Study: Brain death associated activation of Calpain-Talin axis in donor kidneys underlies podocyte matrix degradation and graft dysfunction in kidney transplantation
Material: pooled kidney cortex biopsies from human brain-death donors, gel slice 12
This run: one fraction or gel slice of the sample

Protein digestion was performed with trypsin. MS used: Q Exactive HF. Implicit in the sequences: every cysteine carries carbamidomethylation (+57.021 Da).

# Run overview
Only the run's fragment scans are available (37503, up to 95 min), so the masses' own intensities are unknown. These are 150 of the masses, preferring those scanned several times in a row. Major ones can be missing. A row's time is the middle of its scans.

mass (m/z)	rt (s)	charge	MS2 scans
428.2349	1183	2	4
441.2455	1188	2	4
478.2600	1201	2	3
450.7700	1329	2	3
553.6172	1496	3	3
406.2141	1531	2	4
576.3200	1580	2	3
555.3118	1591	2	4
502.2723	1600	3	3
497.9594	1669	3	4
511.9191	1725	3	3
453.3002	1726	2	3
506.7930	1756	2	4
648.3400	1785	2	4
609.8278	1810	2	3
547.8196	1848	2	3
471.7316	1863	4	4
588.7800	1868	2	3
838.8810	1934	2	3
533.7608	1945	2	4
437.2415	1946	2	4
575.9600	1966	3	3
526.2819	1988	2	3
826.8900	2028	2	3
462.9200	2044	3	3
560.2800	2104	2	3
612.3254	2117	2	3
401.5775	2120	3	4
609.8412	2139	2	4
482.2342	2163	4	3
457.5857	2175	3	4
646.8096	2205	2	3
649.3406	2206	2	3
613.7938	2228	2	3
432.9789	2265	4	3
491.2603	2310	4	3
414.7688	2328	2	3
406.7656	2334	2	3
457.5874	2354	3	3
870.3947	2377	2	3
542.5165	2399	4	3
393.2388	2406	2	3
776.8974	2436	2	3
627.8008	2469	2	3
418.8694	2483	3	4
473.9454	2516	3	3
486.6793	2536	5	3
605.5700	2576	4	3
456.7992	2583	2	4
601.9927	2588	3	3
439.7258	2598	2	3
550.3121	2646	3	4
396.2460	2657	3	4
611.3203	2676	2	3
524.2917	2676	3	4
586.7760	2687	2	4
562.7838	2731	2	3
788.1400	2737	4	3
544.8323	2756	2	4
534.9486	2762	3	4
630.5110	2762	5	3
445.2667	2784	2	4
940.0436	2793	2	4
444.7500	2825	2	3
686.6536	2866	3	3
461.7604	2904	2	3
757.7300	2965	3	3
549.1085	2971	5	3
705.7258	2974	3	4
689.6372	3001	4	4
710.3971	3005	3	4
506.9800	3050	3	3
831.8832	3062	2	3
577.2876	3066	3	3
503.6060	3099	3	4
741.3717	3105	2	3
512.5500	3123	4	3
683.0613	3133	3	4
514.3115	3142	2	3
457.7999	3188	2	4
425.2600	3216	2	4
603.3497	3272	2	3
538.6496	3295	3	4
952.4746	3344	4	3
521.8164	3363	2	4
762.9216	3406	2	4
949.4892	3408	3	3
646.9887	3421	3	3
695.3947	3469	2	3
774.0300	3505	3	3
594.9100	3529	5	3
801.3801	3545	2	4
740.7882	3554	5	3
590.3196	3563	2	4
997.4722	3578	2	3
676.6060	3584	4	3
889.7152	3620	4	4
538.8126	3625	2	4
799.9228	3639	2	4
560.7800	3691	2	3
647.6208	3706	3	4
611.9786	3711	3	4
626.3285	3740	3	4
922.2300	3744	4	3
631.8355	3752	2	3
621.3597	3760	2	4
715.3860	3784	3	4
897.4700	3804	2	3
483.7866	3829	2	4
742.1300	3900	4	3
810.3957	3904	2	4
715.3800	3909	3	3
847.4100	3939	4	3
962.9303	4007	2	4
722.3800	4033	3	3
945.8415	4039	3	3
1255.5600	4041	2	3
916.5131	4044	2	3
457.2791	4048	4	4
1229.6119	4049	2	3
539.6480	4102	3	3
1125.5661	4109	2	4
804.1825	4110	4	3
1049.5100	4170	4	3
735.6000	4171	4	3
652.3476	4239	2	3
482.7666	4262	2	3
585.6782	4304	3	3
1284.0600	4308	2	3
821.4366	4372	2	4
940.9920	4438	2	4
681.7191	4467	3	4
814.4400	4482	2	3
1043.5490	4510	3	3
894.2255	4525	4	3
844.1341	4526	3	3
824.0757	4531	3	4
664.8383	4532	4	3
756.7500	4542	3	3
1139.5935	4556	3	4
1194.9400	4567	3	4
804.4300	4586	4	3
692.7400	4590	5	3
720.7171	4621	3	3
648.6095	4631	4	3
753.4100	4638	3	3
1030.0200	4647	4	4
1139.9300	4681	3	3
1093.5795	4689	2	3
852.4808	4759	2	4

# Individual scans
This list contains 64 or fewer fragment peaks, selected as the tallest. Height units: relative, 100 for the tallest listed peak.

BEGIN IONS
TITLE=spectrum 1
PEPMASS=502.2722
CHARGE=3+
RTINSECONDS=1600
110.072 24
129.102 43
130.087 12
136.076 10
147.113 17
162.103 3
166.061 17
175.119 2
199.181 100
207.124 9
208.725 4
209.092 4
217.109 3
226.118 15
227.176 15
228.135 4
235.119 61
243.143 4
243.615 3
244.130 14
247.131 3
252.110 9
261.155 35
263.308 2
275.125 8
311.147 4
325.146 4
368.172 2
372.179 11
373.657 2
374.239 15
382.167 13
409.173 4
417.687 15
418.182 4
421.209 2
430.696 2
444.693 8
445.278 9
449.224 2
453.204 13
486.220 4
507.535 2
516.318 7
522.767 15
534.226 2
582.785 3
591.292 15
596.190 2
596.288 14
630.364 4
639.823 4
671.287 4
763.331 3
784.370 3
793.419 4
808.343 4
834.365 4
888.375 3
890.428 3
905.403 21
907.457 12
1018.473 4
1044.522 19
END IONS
Marked peaks:
- y1 +K, 147.113
- y2 +N, 261.155
- y3 +I, 374.239
- y4 +A, 445.278
- y5 +A, 516.318
- y6 +N, 630.364
- y7 +Y, 793.419
- y8 +N, 907.457
- y9 +H, 1044.522
- y9(2+), 522.767
- y10(2+) +H, 591.292
- y11(2+) +P, 639.823
- b2 +II, 227.176
- y1-H2O, 129.102
- y1-NH3, 130.087
- y2-H2O, 243.143
- y2-NH3, 244.130
- y8-NH3, 890.428
- y10-NH3(2+), 582.785
- a2, 199.181
- int(PH-CO), 207.124
- int(IN), 228.135
- int(PH), 235.119
- int(HH-CO), 247.131
- int(HN), 252.110
- int(HH), 275.125
- int(PHH), 372.179
- int(PHHN), 486.220
- int(PHHNYN), 763.331
- Imm-H, 110.072
- Imm-Y, 136.076
Proposed peptide: IIPHHNYNAAINK, 0.99
Protein: Coagulation factor IX (F9, P00740)

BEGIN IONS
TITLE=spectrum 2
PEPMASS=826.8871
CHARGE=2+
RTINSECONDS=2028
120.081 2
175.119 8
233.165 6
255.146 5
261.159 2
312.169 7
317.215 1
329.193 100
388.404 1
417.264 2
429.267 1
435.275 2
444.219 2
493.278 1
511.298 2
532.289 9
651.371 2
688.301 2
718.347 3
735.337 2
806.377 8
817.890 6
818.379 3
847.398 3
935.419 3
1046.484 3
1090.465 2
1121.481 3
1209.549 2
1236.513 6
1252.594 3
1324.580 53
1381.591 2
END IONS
Marked peaks:
- y1 +R, 175.119
- y3 +GP, 329.193
- y4 +D, 444.219
- y7 +GAY, 735.337
- y8 +A, 806.377
- y9 +E, 935.419
- y11 +GE, 1121.481
- y12 +D, 1236.513
- b2 +IF, 261.159
- b3 +R, 417.264
- b4 +D, 532.289
- b6 +GE, 718.347
- b7 +E, 847.398
- b10 +AGA, 1046.484
- b11 +Y, 1209.549
- b12 +D, 1324.580
- b13 +G, 1381.591
- y2-NH3, 255.146
- y3-NH3, 312.169
- y13-NH3(2+), 688.301
- a2, 233.165
- p-H2O(2+), 817.890
- p-NH3(2+), 818.379
- Imm-F, 120.081
Proposed peptide: IFRDGEEAGAYDGPR, 0.99
Protein: Protein disulfide-isomerase A3 (PDIA3, P30101)

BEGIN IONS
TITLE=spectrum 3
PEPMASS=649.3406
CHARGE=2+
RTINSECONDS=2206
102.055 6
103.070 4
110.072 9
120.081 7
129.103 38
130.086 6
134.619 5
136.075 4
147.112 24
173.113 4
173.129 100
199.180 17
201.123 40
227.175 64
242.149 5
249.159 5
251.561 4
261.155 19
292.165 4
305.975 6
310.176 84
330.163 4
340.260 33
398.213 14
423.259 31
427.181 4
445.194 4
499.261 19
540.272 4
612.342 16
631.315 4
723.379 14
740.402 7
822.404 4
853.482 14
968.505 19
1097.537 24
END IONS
Marked peaks:
- y1 +K, 147.112
- y2 +N, 261.155
- y3 +H, 398.213
- y4 +T, 499.261
- y5 +L, 612.342
- y6 +Q, 740.402
- y7 +L, 853.482
- y8 +D, 968.505
- y9 +E, 1097.537
- b2 +SL, 201.123
- b3 +E, 330.163
- b4 +D, 445.194
- y1-H2O, 129.103
- y1-NH3, 130.086
- y6-NH3, 723.379
- b4-H2O, 427.181
- b5-H2O, 540.272
- a2, 173.129
- int(LQ), 242.149
- Imm-E, 102.055
- Imm-H, 110.072
Proposed peptide: SLEDLQLTHNK, 0.99
Protein: Lumican (LUM, P51884)

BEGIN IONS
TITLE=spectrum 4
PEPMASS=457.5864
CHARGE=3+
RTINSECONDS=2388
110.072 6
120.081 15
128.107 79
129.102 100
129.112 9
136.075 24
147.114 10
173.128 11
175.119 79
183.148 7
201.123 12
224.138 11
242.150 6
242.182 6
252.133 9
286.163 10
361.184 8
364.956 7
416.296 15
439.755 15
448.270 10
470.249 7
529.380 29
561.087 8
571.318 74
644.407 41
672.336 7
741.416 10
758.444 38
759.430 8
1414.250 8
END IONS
Marked peaks:
- y1 +R, 175.119
- y3 +AD, 361.184
- y5 +PI, 571.318
- y5(2+), 286.163
- b5, 672.336
- Imm-R, 129.112
Proposed peptide: KEWDLKPIADR, 0.90
Protein: Delta-1-pyrroline-5-carboxylate dehydrogenase, mitochondrial (ALDH4A1, P30038)

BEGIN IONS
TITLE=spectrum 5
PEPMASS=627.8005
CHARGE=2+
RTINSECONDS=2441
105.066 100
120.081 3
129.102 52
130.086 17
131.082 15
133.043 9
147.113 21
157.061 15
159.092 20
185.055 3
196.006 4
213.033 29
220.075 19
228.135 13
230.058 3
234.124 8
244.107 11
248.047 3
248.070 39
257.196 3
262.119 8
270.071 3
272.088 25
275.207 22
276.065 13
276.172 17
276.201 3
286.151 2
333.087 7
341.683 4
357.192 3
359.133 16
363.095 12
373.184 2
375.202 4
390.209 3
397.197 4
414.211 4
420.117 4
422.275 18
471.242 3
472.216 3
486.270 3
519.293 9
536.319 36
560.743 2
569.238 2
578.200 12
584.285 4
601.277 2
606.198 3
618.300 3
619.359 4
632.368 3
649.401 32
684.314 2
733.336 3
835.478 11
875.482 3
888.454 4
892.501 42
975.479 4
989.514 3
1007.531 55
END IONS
Marked peaks:
- y1 +K, 147.113
- y2 +K, 275.207
- y3 +F, 422.275
- y4 +N, 536.319
- y5 +L, 649.401
- y6 +W, 835.478
- y7 +G, 892.501
- y8 +D, 1007.531
- y9(2+) +C, 584.285
- b2 +SC, 248.070
- b3 +D, 363.095
- b4 +G, 420.117
- b5 +W, 606.198
- y1-H2O, 129.102
- y1-NH3, 130.086
- y2-H2O, 257.196
- y4-NH3, 519.293
- y5-NH3, 632.368
- y7-NH3, 875.482
- y8-H2O, 989.514
- b2-H2O, 230.058
- a2, 220.075
- a5, 578.200
- int(LN), 228.135
- int(NF-CO), 234.124
- int(GW), 244.107
- int(NF), 262.119
- int(CD), 276.065
- int(FK), 276.172
- int(CDG), 333.087
- int(GWL), 357.192
- int(DGW), 359.133
- int(LNF), 375.202
- int(WLN), 414.211
- int(DGWL), 472.216
- Imm-F, 120.081
- Imm-C(cam), 133.043
- Imm-W, 159.092
Proposed peptide: SCDGWLNFKK, 0.99
Protein: Acyl-coenzyme A synthetase ACSM2B, mitochondrial (ACSM2B, Q68CK6) (or a close relative)

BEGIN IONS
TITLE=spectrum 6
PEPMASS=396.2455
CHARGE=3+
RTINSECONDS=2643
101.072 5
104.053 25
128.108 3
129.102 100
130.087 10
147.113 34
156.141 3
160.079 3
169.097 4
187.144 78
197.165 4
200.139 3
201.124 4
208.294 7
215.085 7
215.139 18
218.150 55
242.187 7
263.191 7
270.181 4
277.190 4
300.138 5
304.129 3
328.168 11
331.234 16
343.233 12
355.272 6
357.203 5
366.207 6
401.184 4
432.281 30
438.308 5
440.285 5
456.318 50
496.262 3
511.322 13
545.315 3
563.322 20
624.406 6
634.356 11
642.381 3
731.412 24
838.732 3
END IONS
Marked peaks:
- y1 +K, 147.113
- y2 +A, 218.150
- y3 +I, 331.234
- y4 +T, 432.281
- y5 +M, 563.322
- y6 +A, 634.356
- y7 +P, 731.412
- y7(2+), 366.207
- b2 +TL, 215.139
- b3 +K, 343.233
- b4 +I, 456.318
- b5(2+) +P, 277.190
- b6 +A, 624.406
- y1-H2O, 129.102
- y1-NH3, 130.087
- y2-H2O, 200.139
- y2-NH3, 201.124
- y5-H2O, 545.315
- y7-H2O(2+), 357.203
- b4-H2O, 438.308
- a2, 187.144
- int(PA), 169.097
- int(LK), 242.187
- int(PAM), 300.138
- int(LKI), 355.272
- int(PAMT), 401.184
- Imm-M, 104.053
Proposed peptide: TLKIPAMTIAK, 0.99
Protein: 60 kDa heat shock protein, mitochondrial (HSPD1, P10809)

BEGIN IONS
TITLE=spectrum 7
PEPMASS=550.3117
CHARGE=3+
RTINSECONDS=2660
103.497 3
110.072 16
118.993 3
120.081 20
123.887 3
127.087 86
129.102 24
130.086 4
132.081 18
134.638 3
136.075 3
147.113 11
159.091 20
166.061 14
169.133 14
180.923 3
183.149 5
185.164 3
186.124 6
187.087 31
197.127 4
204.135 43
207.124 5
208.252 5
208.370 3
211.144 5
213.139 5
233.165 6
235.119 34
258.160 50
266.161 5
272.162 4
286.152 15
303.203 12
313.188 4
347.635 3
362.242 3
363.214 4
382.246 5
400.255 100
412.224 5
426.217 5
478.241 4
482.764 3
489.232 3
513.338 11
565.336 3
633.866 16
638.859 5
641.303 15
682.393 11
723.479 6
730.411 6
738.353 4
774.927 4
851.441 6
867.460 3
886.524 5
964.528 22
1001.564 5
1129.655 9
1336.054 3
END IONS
Marked peaks:
- y1 +K, 147.113
- y2 +G, 204.135
- y3 +V, 303.203
- y4 +P, 400.255
- y5 +I, 513.338
- y7 +PL, 723.479
- y7(2+), 362.242
- y8 +Y, 886.524
- y9 +D, 1001.564
- y10 +K, 1129.655
- y10(2+), 565.336
- y11(2+) +H, 633.866
- y12(2+) +P, 682.393
- b2 +VW, 286.152
- y1-H2O, 129.102
- y1-NH3, 130.086
- y2-H2O, 186.124
- y4-H2O, 382.246
- a2, 258.160
- int(PV-CO), 169.133
- int(PL-CO), 183.149
- int(PV), 197.127
- int(PH-CO), 207.124
- int(PL), 211.144
- int(PH), 235.119
- int(HK), 266.161
- int(PHK), 363.214
- int(PHKD), 478.241
- int(DYPL), 489.232
- int(PHKDY), 641.303
- int(PHKDYP), 738.353
- Imm-H, 110.072
- Imm-Y, 136.075
- Imm-W, 159.091
Proposed peptide: VWPHKDYPLIPVGK, 0.99
Protein: Catalase (CAT, P04040)

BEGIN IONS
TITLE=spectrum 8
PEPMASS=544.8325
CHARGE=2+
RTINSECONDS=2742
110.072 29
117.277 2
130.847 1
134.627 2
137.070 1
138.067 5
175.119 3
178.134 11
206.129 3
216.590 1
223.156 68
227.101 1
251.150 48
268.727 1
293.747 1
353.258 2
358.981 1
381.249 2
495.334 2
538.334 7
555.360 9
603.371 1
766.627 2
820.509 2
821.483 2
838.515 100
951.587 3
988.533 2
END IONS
Marked peaks:
- y1 +R, 175.119
- y5, 555.360
- y8 +PSV, 838.515
- b2 +HL, 251.150
- y5-NH3, 538.334
- y8-H2O, 820.509
- y8-NH3, 821.483
- a2, 223.156
- int(PGLL), 381.249
- Imm-H, 110.072
Proposed peptide: HLPSVPGLLR, 0.90
Protein: Amine oxidase [flavin-containing] B (MAOB, P27338)

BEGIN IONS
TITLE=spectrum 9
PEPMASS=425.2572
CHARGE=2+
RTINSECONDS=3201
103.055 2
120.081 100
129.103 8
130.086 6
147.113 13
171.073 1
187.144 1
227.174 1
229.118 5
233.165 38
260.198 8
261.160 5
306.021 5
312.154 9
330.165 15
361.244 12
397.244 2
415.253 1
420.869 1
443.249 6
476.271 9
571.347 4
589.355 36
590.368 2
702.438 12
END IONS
Marked peaks:
- y1 +K, 147.113
- y2 +L, 260.198
- y3 +T, 361.244
- y4 +D, 476.271
- y5 +L, 589.355
- y6 +L, 702.438
- b2 +FL, 261.160
- y1-H2O, 129.103
- y1-NH3, 130.086
- y5-H2O, 571.347
- a2, 233.165
- int(LL), 227.174
- int(LD), 229.118
- int(LDT-H2O), 312.154
- int(LDT), 330.165
- int(LLDT), 443.249
- Imm-F, 120.081
Proposed peptide: FLLDTLK, 0.99
Protein: Bifunctional epoxide hydrolase 2 (EPHX2, P34913) (or a close relative)

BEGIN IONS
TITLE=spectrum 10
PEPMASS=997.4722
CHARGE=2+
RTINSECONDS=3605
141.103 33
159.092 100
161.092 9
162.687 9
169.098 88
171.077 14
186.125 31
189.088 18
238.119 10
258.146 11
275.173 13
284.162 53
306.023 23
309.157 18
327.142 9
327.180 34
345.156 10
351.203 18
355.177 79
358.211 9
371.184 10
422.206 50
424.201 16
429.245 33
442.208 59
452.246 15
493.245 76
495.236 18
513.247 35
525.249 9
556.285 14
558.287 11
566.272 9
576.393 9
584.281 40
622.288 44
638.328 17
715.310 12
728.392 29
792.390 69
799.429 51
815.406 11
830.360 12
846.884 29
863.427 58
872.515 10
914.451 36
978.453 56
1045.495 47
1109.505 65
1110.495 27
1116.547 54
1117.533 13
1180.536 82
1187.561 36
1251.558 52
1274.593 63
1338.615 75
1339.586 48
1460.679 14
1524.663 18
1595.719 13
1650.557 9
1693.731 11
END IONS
Marked peaks:
- y2 +QK, 275.173
- y3 +M[Oxidation], 422.206
- y4 +A, 493.245
- y5 +E, 622.288
- y7 +GL, 792.390
- y8 +A, 863.427
- y9 +D, 978.453
- y10 +M, 1109.505
- y11 +A, 1180.536
- y12 +A, 1251.558
- y13 +S, 1338.615
- y14 +W, 1524.663
- y15 +A, 1595.719
- y16(2+) +P, 846.884
- b2 +TS, 189.088
- y2-NH3, 258.146
- y3-CH4SO, 358.211
- y4-CH4SO, 429.245
- y5-CH4SO, 558.287
- y7-CH4SO, 728.392
- y8-CH4SO, 799.429
- y10-CH4SO, 1045.495
- y14-CH4SO, 1460.679
- b2-H2O, 171.077
- b3-H2O, 284.162
- b5-H2O, 452.246
- b6-H2O, 638.328
- a2, 161.092
- int(PA-CO), 141.103
- int(PA), 169.098
- int(AWS), 345.156
- int(PAW), 355.177
- int(PAWS), 442.208
- int(PAWSA), 513.247
- int(PAWSAA), 584.281
- Imm-W, 159.092
Proposed peptide: TSLPAWSAAMDAGLEAM[Oxidation]QK, 0.99
Protein: Triokinase/FMN cyclase (TKFC, Q3LXA3)

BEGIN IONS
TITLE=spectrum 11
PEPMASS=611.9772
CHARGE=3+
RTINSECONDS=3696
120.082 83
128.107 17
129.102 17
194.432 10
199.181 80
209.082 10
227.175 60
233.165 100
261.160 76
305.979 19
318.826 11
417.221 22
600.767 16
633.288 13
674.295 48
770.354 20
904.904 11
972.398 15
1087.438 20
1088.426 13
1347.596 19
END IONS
Marked peaks:
- y3 +NQR, 417.221
- y5 +TD, 633.288
- y6 +H, 770.354
- y8 +SD, 972.398
- y9 +D, 1087.438
- y10(2+) +I, 600.767
- y11 +F, 1347.596
- y11(2+), 674.295
- b2 +IL, 227.175
- a2, 199.181
- int(LF-CO), 233.165
- int(LF), 261.160
- Imm-F, 120.082
Proposed peptide: ILFIFIDSDHTDNQR, 0.99
Protein: Protein disulfide-isomerase (P4HB, P07237)

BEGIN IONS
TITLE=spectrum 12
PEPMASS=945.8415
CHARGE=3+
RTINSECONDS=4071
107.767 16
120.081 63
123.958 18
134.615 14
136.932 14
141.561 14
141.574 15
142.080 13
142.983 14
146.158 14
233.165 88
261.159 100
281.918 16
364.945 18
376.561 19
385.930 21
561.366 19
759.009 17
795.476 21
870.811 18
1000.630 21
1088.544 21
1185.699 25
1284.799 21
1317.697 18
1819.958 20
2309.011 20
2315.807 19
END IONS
Marked peaks:
- y5, 561.366
- y10, 1000.630
- y12 +NA, 1185.699
- y13 +V, 1284.799
- b2 +LF, 261.159
- b20(2+), 1088.544
- a2, 233.165
- Imm-F, 120.081
Proposed peptide: LFLNEDDKPHNPMVNAGAIVVTSLIK, 0.60
Protein: Glutaminase kidney isoform, mitochondrial (GLS, O94925), if the peptide is right

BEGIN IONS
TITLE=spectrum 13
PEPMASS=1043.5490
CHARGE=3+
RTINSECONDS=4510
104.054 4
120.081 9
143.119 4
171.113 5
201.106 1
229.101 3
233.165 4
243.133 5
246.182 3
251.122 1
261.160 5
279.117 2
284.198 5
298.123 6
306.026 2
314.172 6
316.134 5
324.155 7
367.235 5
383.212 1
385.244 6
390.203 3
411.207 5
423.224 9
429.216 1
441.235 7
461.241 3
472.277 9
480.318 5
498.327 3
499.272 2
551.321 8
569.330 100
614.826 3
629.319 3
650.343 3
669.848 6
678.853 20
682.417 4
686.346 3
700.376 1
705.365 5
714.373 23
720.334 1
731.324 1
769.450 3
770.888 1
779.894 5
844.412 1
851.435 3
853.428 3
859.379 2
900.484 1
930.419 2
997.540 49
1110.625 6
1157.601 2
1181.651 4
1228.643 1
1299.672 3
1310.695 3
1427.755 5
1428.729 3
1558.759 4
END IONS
Marked peaks:
- y2 +VK, 246.182
- y4 +PE, 472.277
- y5 +P, 569.330
- y6 +I, 682.417
- y7 +S, 769.450
- y8 +M, 900.484
- y9 +P, 997.540
- y9(2+), 499.272
- y10 +I, 1110.625
- y11 +A, 1181.651
- y12 +E, 1310.695
- b2 +AV, 171.113
- b3 +L, 284.198
- b4 +T, 385.244
- b5 +I, 498.327
- b11, 1157.601
- b12 +A, 1228.643
- b12(2+), 614.826
- b13 +A, 1299.672
- b13(2+), 650.343
- b14(2+) +G, 678.853
- b15 +A, 1427.755
- b15(2+), 714.373
- b16(2+) +M, 779.894
- b17(2+) +F, 853.428
- y5-H2O, 551.321
- b4-H2O, 367.235
- b5-H2O, 480.318
- b14-H2O(2+), 669.848
- b15-H2O(2+), 705.365
- b16-H2O(2+), 770.888
- b17-H2O(2+), 844.412
- a2, 143.119
- int(PM-CO), 201.106
- int(PM), 229.101
- int(FL-CO), 233.165
- int(LE), 243.133
- int(MF-CO), 251.122
- int(FL), 261.160
- int(MF), 279.117
- int(PMS-H2O), 298.123
- int(LEA), 314.172
- int(PMS), 316.134
- int(PPE), 324.155
- int(FLE), 390.203
- int(PPEV), 423.224
- int(IPMS), 429.216
- int(FLEA), 461.241
- Imm-M, 104.054
- Imm-F, 120.081
Proposed peptide: AVLTIDEKGTEAAGAMFLEAIPMSIPPEVK, 0.99
Protein: Alpha-1-antitrypsin (SERPINA1, P01009)

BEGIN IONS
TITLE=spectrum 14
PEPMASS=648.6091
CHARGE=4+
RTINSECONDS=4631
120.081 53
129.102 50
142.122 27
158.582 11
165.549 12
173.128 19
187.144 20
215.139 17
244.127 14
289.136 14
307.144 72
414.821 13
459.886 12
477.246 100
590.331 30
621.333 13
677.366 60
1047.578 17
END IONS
Marked peaks:
- y2 +CK, 307.144
- y4 +GL, 477.246
- y5 +I, 590.331
- y6 +S, 677.366
- y10, 1047.578
- b2 +LT, 215.139
- y1-H2O, 129.102
- a2, 187.144
- int(DK), 244.127
- Imm-F, 120.081
Proposed peptide: LTFAQLKEEVDKAASGLLSIGLCK, 0.90
Protein: Medium-chain acyl-CoA ligase ACSF2, mitochondrial (ACSF2, Q96CM8)

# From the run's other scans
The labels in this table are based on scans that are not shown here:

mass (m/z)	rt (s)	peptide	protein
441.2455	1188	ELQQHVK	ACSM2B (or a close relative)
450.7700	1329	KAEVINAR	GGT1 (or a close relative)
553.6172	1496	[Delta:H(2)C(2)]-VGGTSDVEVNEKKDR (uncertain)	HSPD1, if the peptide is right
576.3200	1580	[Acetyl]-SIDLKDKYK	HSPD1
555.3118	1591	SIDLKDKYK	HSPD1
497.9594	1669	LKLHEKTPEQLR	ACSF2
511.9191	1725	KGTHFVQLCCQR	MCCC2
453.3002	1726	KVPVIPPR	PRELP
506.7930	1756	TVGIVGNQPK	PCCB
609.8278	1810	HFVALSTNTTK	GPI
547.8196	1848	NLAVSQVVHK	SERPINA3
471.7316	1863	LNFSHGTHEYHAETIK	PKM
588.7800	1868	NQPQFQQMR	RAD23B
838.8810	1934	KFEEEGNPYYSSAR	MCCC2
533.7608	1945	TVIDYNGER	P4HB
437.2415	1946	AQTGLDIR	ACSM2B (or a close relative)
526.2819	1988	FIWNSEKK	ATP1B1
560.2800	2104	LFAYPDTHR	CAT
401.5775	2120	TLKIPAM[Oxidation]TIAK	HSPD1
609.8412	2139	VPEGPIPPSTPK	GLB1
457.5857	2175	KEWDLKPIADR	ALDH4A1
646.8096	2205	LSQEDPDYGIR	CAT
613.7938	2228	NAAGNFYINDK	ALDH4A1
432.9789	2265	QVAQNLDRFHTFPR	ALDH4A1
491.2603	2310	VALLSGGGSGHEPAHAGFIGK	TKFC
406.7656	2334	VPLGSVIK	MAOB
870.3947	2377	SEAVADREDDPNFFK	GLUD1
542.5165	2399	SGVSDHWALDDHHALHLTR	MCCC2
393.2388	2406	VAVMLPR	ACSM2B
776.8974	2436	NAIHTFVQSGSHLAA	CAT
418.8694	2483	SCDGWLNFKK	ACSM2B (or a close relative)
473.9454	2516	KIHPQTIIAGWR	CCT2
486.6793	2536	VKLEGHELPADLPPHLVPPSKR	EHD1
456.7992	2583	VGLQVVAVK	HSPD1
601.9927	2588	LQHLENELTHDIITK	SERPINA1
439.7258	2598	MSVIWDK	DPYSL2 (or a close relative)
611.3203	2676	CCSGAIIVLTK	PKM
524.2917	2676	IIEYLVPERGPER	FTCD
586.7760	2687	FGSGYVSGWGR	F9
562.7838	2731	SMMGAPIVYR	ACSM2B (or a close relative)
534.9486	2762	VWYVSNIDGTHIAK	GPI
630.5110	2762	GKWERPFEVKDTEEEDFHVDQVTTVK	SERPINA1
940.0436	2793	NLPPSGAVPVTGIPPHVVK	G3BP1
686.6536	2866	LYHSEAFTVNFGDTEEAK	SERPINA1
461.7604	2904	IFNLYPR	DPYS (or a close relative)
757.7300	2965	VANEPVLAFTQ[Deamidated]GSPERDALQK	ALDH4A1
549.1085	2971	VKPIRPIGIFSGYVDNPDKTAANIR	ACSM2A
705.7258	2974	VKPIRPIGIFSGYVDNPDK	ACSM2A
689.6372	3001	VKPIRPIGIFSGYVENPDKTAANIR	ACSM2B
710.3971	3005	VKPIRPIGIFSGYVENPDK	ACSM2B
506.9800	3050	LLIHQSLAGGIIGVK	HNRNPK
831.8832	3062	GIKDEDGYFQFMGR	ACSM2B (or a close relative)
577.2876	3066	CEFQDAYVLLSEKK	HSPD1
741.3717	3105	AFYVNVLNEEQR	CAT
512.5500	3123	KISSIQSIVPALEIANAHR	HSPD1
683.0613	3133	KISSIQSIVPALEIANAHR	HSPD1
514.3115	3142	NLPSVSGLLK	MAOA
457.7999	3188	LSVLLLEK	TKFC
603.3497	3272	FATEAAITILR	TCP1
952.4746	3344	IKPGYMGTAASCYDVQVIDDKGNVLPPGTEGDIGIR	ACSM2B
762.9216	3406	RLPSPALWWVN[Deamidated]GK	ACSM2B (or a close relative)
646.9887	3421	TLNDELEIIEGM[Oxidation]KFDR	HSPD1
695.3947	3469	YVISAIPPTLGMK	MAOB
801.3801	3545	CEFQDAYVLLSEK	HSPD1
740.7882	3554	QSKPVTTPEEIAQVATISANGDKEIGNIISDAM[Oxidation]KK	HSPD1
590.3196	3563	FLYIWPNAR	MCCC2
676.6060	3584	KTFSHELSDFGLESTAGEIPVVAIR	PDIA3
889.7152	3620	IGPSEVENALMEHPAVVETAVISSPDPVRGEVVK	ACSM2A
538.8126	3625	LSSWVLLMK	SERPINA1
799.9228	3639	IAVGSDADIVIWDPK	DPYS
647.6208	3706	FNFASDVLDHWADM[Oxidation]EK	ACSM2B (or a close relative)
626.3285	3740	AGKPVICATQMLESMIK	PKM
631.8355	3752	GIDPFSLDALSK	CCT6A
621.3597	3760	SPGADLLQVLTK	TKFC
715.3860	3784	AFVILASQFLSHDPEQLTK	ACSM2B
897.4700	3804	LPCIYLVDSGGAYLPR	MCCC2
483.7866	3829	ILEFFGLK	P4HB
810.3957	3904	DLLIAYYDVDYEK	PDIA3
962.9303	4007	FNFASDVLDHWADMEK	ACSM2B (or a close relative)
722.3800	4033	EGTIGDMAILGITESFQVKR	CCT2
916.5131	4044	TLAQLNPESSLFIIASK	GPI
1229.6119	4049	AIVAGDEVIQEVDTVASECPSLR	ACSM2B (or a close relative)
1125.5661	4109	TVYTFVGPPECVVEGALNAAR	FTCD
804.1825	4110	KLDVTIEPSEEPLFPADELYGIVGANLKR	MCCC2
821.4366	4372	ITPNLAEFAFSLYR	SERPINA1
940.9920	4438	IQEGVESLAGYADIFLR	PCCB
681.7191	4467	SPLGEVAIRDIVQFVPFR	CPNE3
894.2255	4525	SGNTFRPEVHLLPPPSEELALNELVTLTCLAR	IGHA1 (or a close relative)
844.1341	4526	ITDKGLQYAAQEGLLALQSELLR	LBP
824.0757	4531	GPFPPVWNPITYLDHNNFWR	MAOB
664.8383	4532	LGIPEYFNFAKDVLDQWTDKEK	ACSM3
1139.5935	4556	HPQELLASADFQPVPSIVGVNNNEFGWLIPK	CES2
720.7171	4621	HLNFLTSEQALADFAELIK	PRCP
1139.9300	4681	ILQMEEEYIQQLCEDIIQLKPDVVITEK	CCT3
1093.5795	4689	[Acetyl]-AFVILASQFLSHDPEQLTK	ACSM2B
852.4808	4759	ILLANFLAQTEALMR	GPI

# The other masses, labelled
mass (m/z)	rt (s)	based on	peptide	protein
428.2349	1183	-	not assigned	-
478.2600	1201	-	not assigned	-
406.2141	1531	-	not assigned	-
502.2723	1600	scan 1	IIPHHNYNAAINK	F9
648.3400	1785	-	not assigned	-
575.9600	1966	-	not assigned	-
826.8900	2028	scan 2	IFRDGEEAGAYDGPR	PDIA3
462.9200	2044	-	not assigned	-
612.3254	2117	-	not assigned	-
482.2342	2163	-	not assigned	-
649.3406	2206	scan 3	SLEDLQLTHNK	LUM
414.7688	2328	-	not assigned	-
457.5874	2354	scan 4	KEWDLKPIADR	ALDH4A1
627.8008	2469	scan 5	SCDGWLNFKK	ACSM2B (or a close relative)
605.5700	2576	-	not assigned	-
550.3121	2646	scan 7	VWPHKDYPLIPVGK	CAT
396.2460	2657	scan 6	TLKIPAMTIAK	HSPD1
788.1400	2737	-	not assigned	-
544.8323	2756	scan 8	HLPSVPGLLR	MAOB
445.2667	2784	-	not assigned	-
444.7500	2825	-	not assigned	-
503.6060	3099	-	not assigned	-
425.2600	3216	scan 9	FLLDTLK	EPHX2 (or a close relative)
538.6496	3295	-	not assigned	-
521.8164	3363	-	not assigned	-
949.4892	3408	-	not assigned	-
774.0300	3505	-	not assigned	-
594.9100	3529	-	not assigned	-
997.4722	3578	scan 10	TSLPAWSAAMDAGLEAM[Oxidation]QK	TKFC
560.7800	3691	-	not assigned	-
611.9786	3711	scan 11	ILFIFIDSDHTDNQR	P4HB
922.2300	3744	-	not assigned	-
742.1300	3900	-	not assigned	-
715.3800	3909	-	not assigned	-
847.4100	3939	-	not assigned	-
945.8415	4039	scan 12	LFLNEDDKPHNPMVNAGAIVVTSLIK (uncertain)	GLS, if the peptide is right
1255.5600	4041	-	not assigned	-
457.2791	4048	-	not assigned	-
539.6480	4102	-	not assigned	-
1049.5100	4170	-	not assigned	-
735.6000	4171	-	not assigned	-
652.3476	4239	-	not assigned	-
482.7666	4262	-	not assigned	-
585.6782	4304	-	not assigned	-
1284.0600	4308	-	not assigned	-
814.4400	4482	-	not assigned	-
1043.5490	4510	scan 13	AVLTIDEKGTEAAGAMFLEAIPMSIPPEVK	SERPINA1
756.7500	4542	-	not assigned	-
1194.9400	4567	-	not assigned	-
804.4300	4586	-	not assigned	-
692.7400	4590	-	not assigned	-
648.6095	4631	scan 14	LTFAQLKEEVDKAASGLLSIGLCK	ACSF2
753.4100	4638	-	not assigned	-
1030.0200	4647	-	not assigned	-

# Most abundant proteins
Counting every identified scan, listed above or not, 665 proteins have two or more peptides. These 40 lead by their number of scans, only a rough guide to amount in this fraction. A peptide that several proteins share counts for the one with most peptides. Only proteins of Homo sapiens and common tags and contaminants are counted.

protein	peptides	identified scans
60 kDa heat shock protein, mitochondrial (HSPD1, P10809)	73	501
Acyl-coenzyme A synthetase ACSM2B, mitochondrial (ACSM2B, Q68CK6)	57	262
Pyruvate kinase PKM (PKM, P14618)	58	202
Alpha-1-antitrypsin (SERPINA1, P01009)	42	149
Delta-1-pyrroline-5-carboxylate dehydrogenase, mitochondrial (ALDH4A1, P30038)	35	147
Glucose-6-phosphate isomerase (GPI, P06744)	43	144
Triokinase/FMN cyclase (TKFC, Q3LXA3)	45	128
Amine oxidase [flavin-containing] B (MAOB, P27338)	38	125
Methylcrotonoyl-CoA carboxylase beta chain, mitochondrial (MCCC2, Q9HCC0)	46	118
Catalase (CAT, P04040)	47	104
Protein disulfide-isomerase A3 (PDIA3, P30101)	46	100
Protein disulfide-isomerase (P4HB, P07237)	46	99
Medium-chain acyl-CoA ligase ACSF2, mitochondrial (ACSF2, Q96CM8)	39	86
Albumin (ALB, P02768)	52	79
T-complex protein 1 subunit epsilon (CCT5, P48643)	41	73
Non-POU domain-containing octamer-binding protein (NONO, Q15233)	42	71
Choline dehydrogenase, mitochondrial (CHDH, Q8NE62)	36	71
Formimidoyltransferase-cyclodeaminase (FTCD, O95954)	36	71
Phosphoglucomutase-1 (PGM1, P36871)	41	70
T-complex protein 1 subunit beta (CCT2, P78371)	38	70
Amine oxidase [flavin-containing] A (MAOA, P21397)	30	64
Bifunctional epoxide hydrolase 2 (EPHX2, P34913)	36	63
Propionyl-CoA carboxylase beta chain, mitochondrial (PCCB, P05166)	33	63
Dihydropyrimidinase (DPYS, Q14117)	32	63
T-complex protein 1 subunit theta (CCT8, P50990)	42	58
T-complex protein 1 subunit delta (CCT4, P50991)	33	58
Acyl-coenzyme A synthetase ACSM2A, mitochondrial (ACSM2A, Q08AH3)	15	58
Glutamate dehydrogenase 1, mitochondrial (GLUD1, P00367)	37	56
EH domain-containing protein 1 (EHD1, Q9H4M9)	36	56
T-complex protein 1 subunit gamma (CCT3, P49368)	35	56
Serine/threonine-protein phosphatase 2A 65 kDa regulatory subunit A alpha isoform (PPP2R1A, P30153)	38	55
T-complex protein 1 subunit eta (CCT7, Q99832)	36	55
WD repeat-containing protein 1 (WDR1, O75083)	35	55
T-complex protein 1 subunit alpha (TCP1, P17987)	35	55
Dihydropyrimidinase-related protein 2 (DPYSL2, Q16555)	34	55
Pyruvate kinase PKLR (PKLR, P30613)	40	54
Heterogeneous nuclear ribonucleoprotein K (HNRNPK, P61978)	30	54
T-complex protein 1 subunit zeta (CCT6A, P40227)	30	51
Apoptosis-inducing factor 1, mitochondrial (AIFM1, O95831)	34	50
Phosphoenolpyruvate carboxykinase [GTP], mitochondrial (PCK2, Q16822)	35	49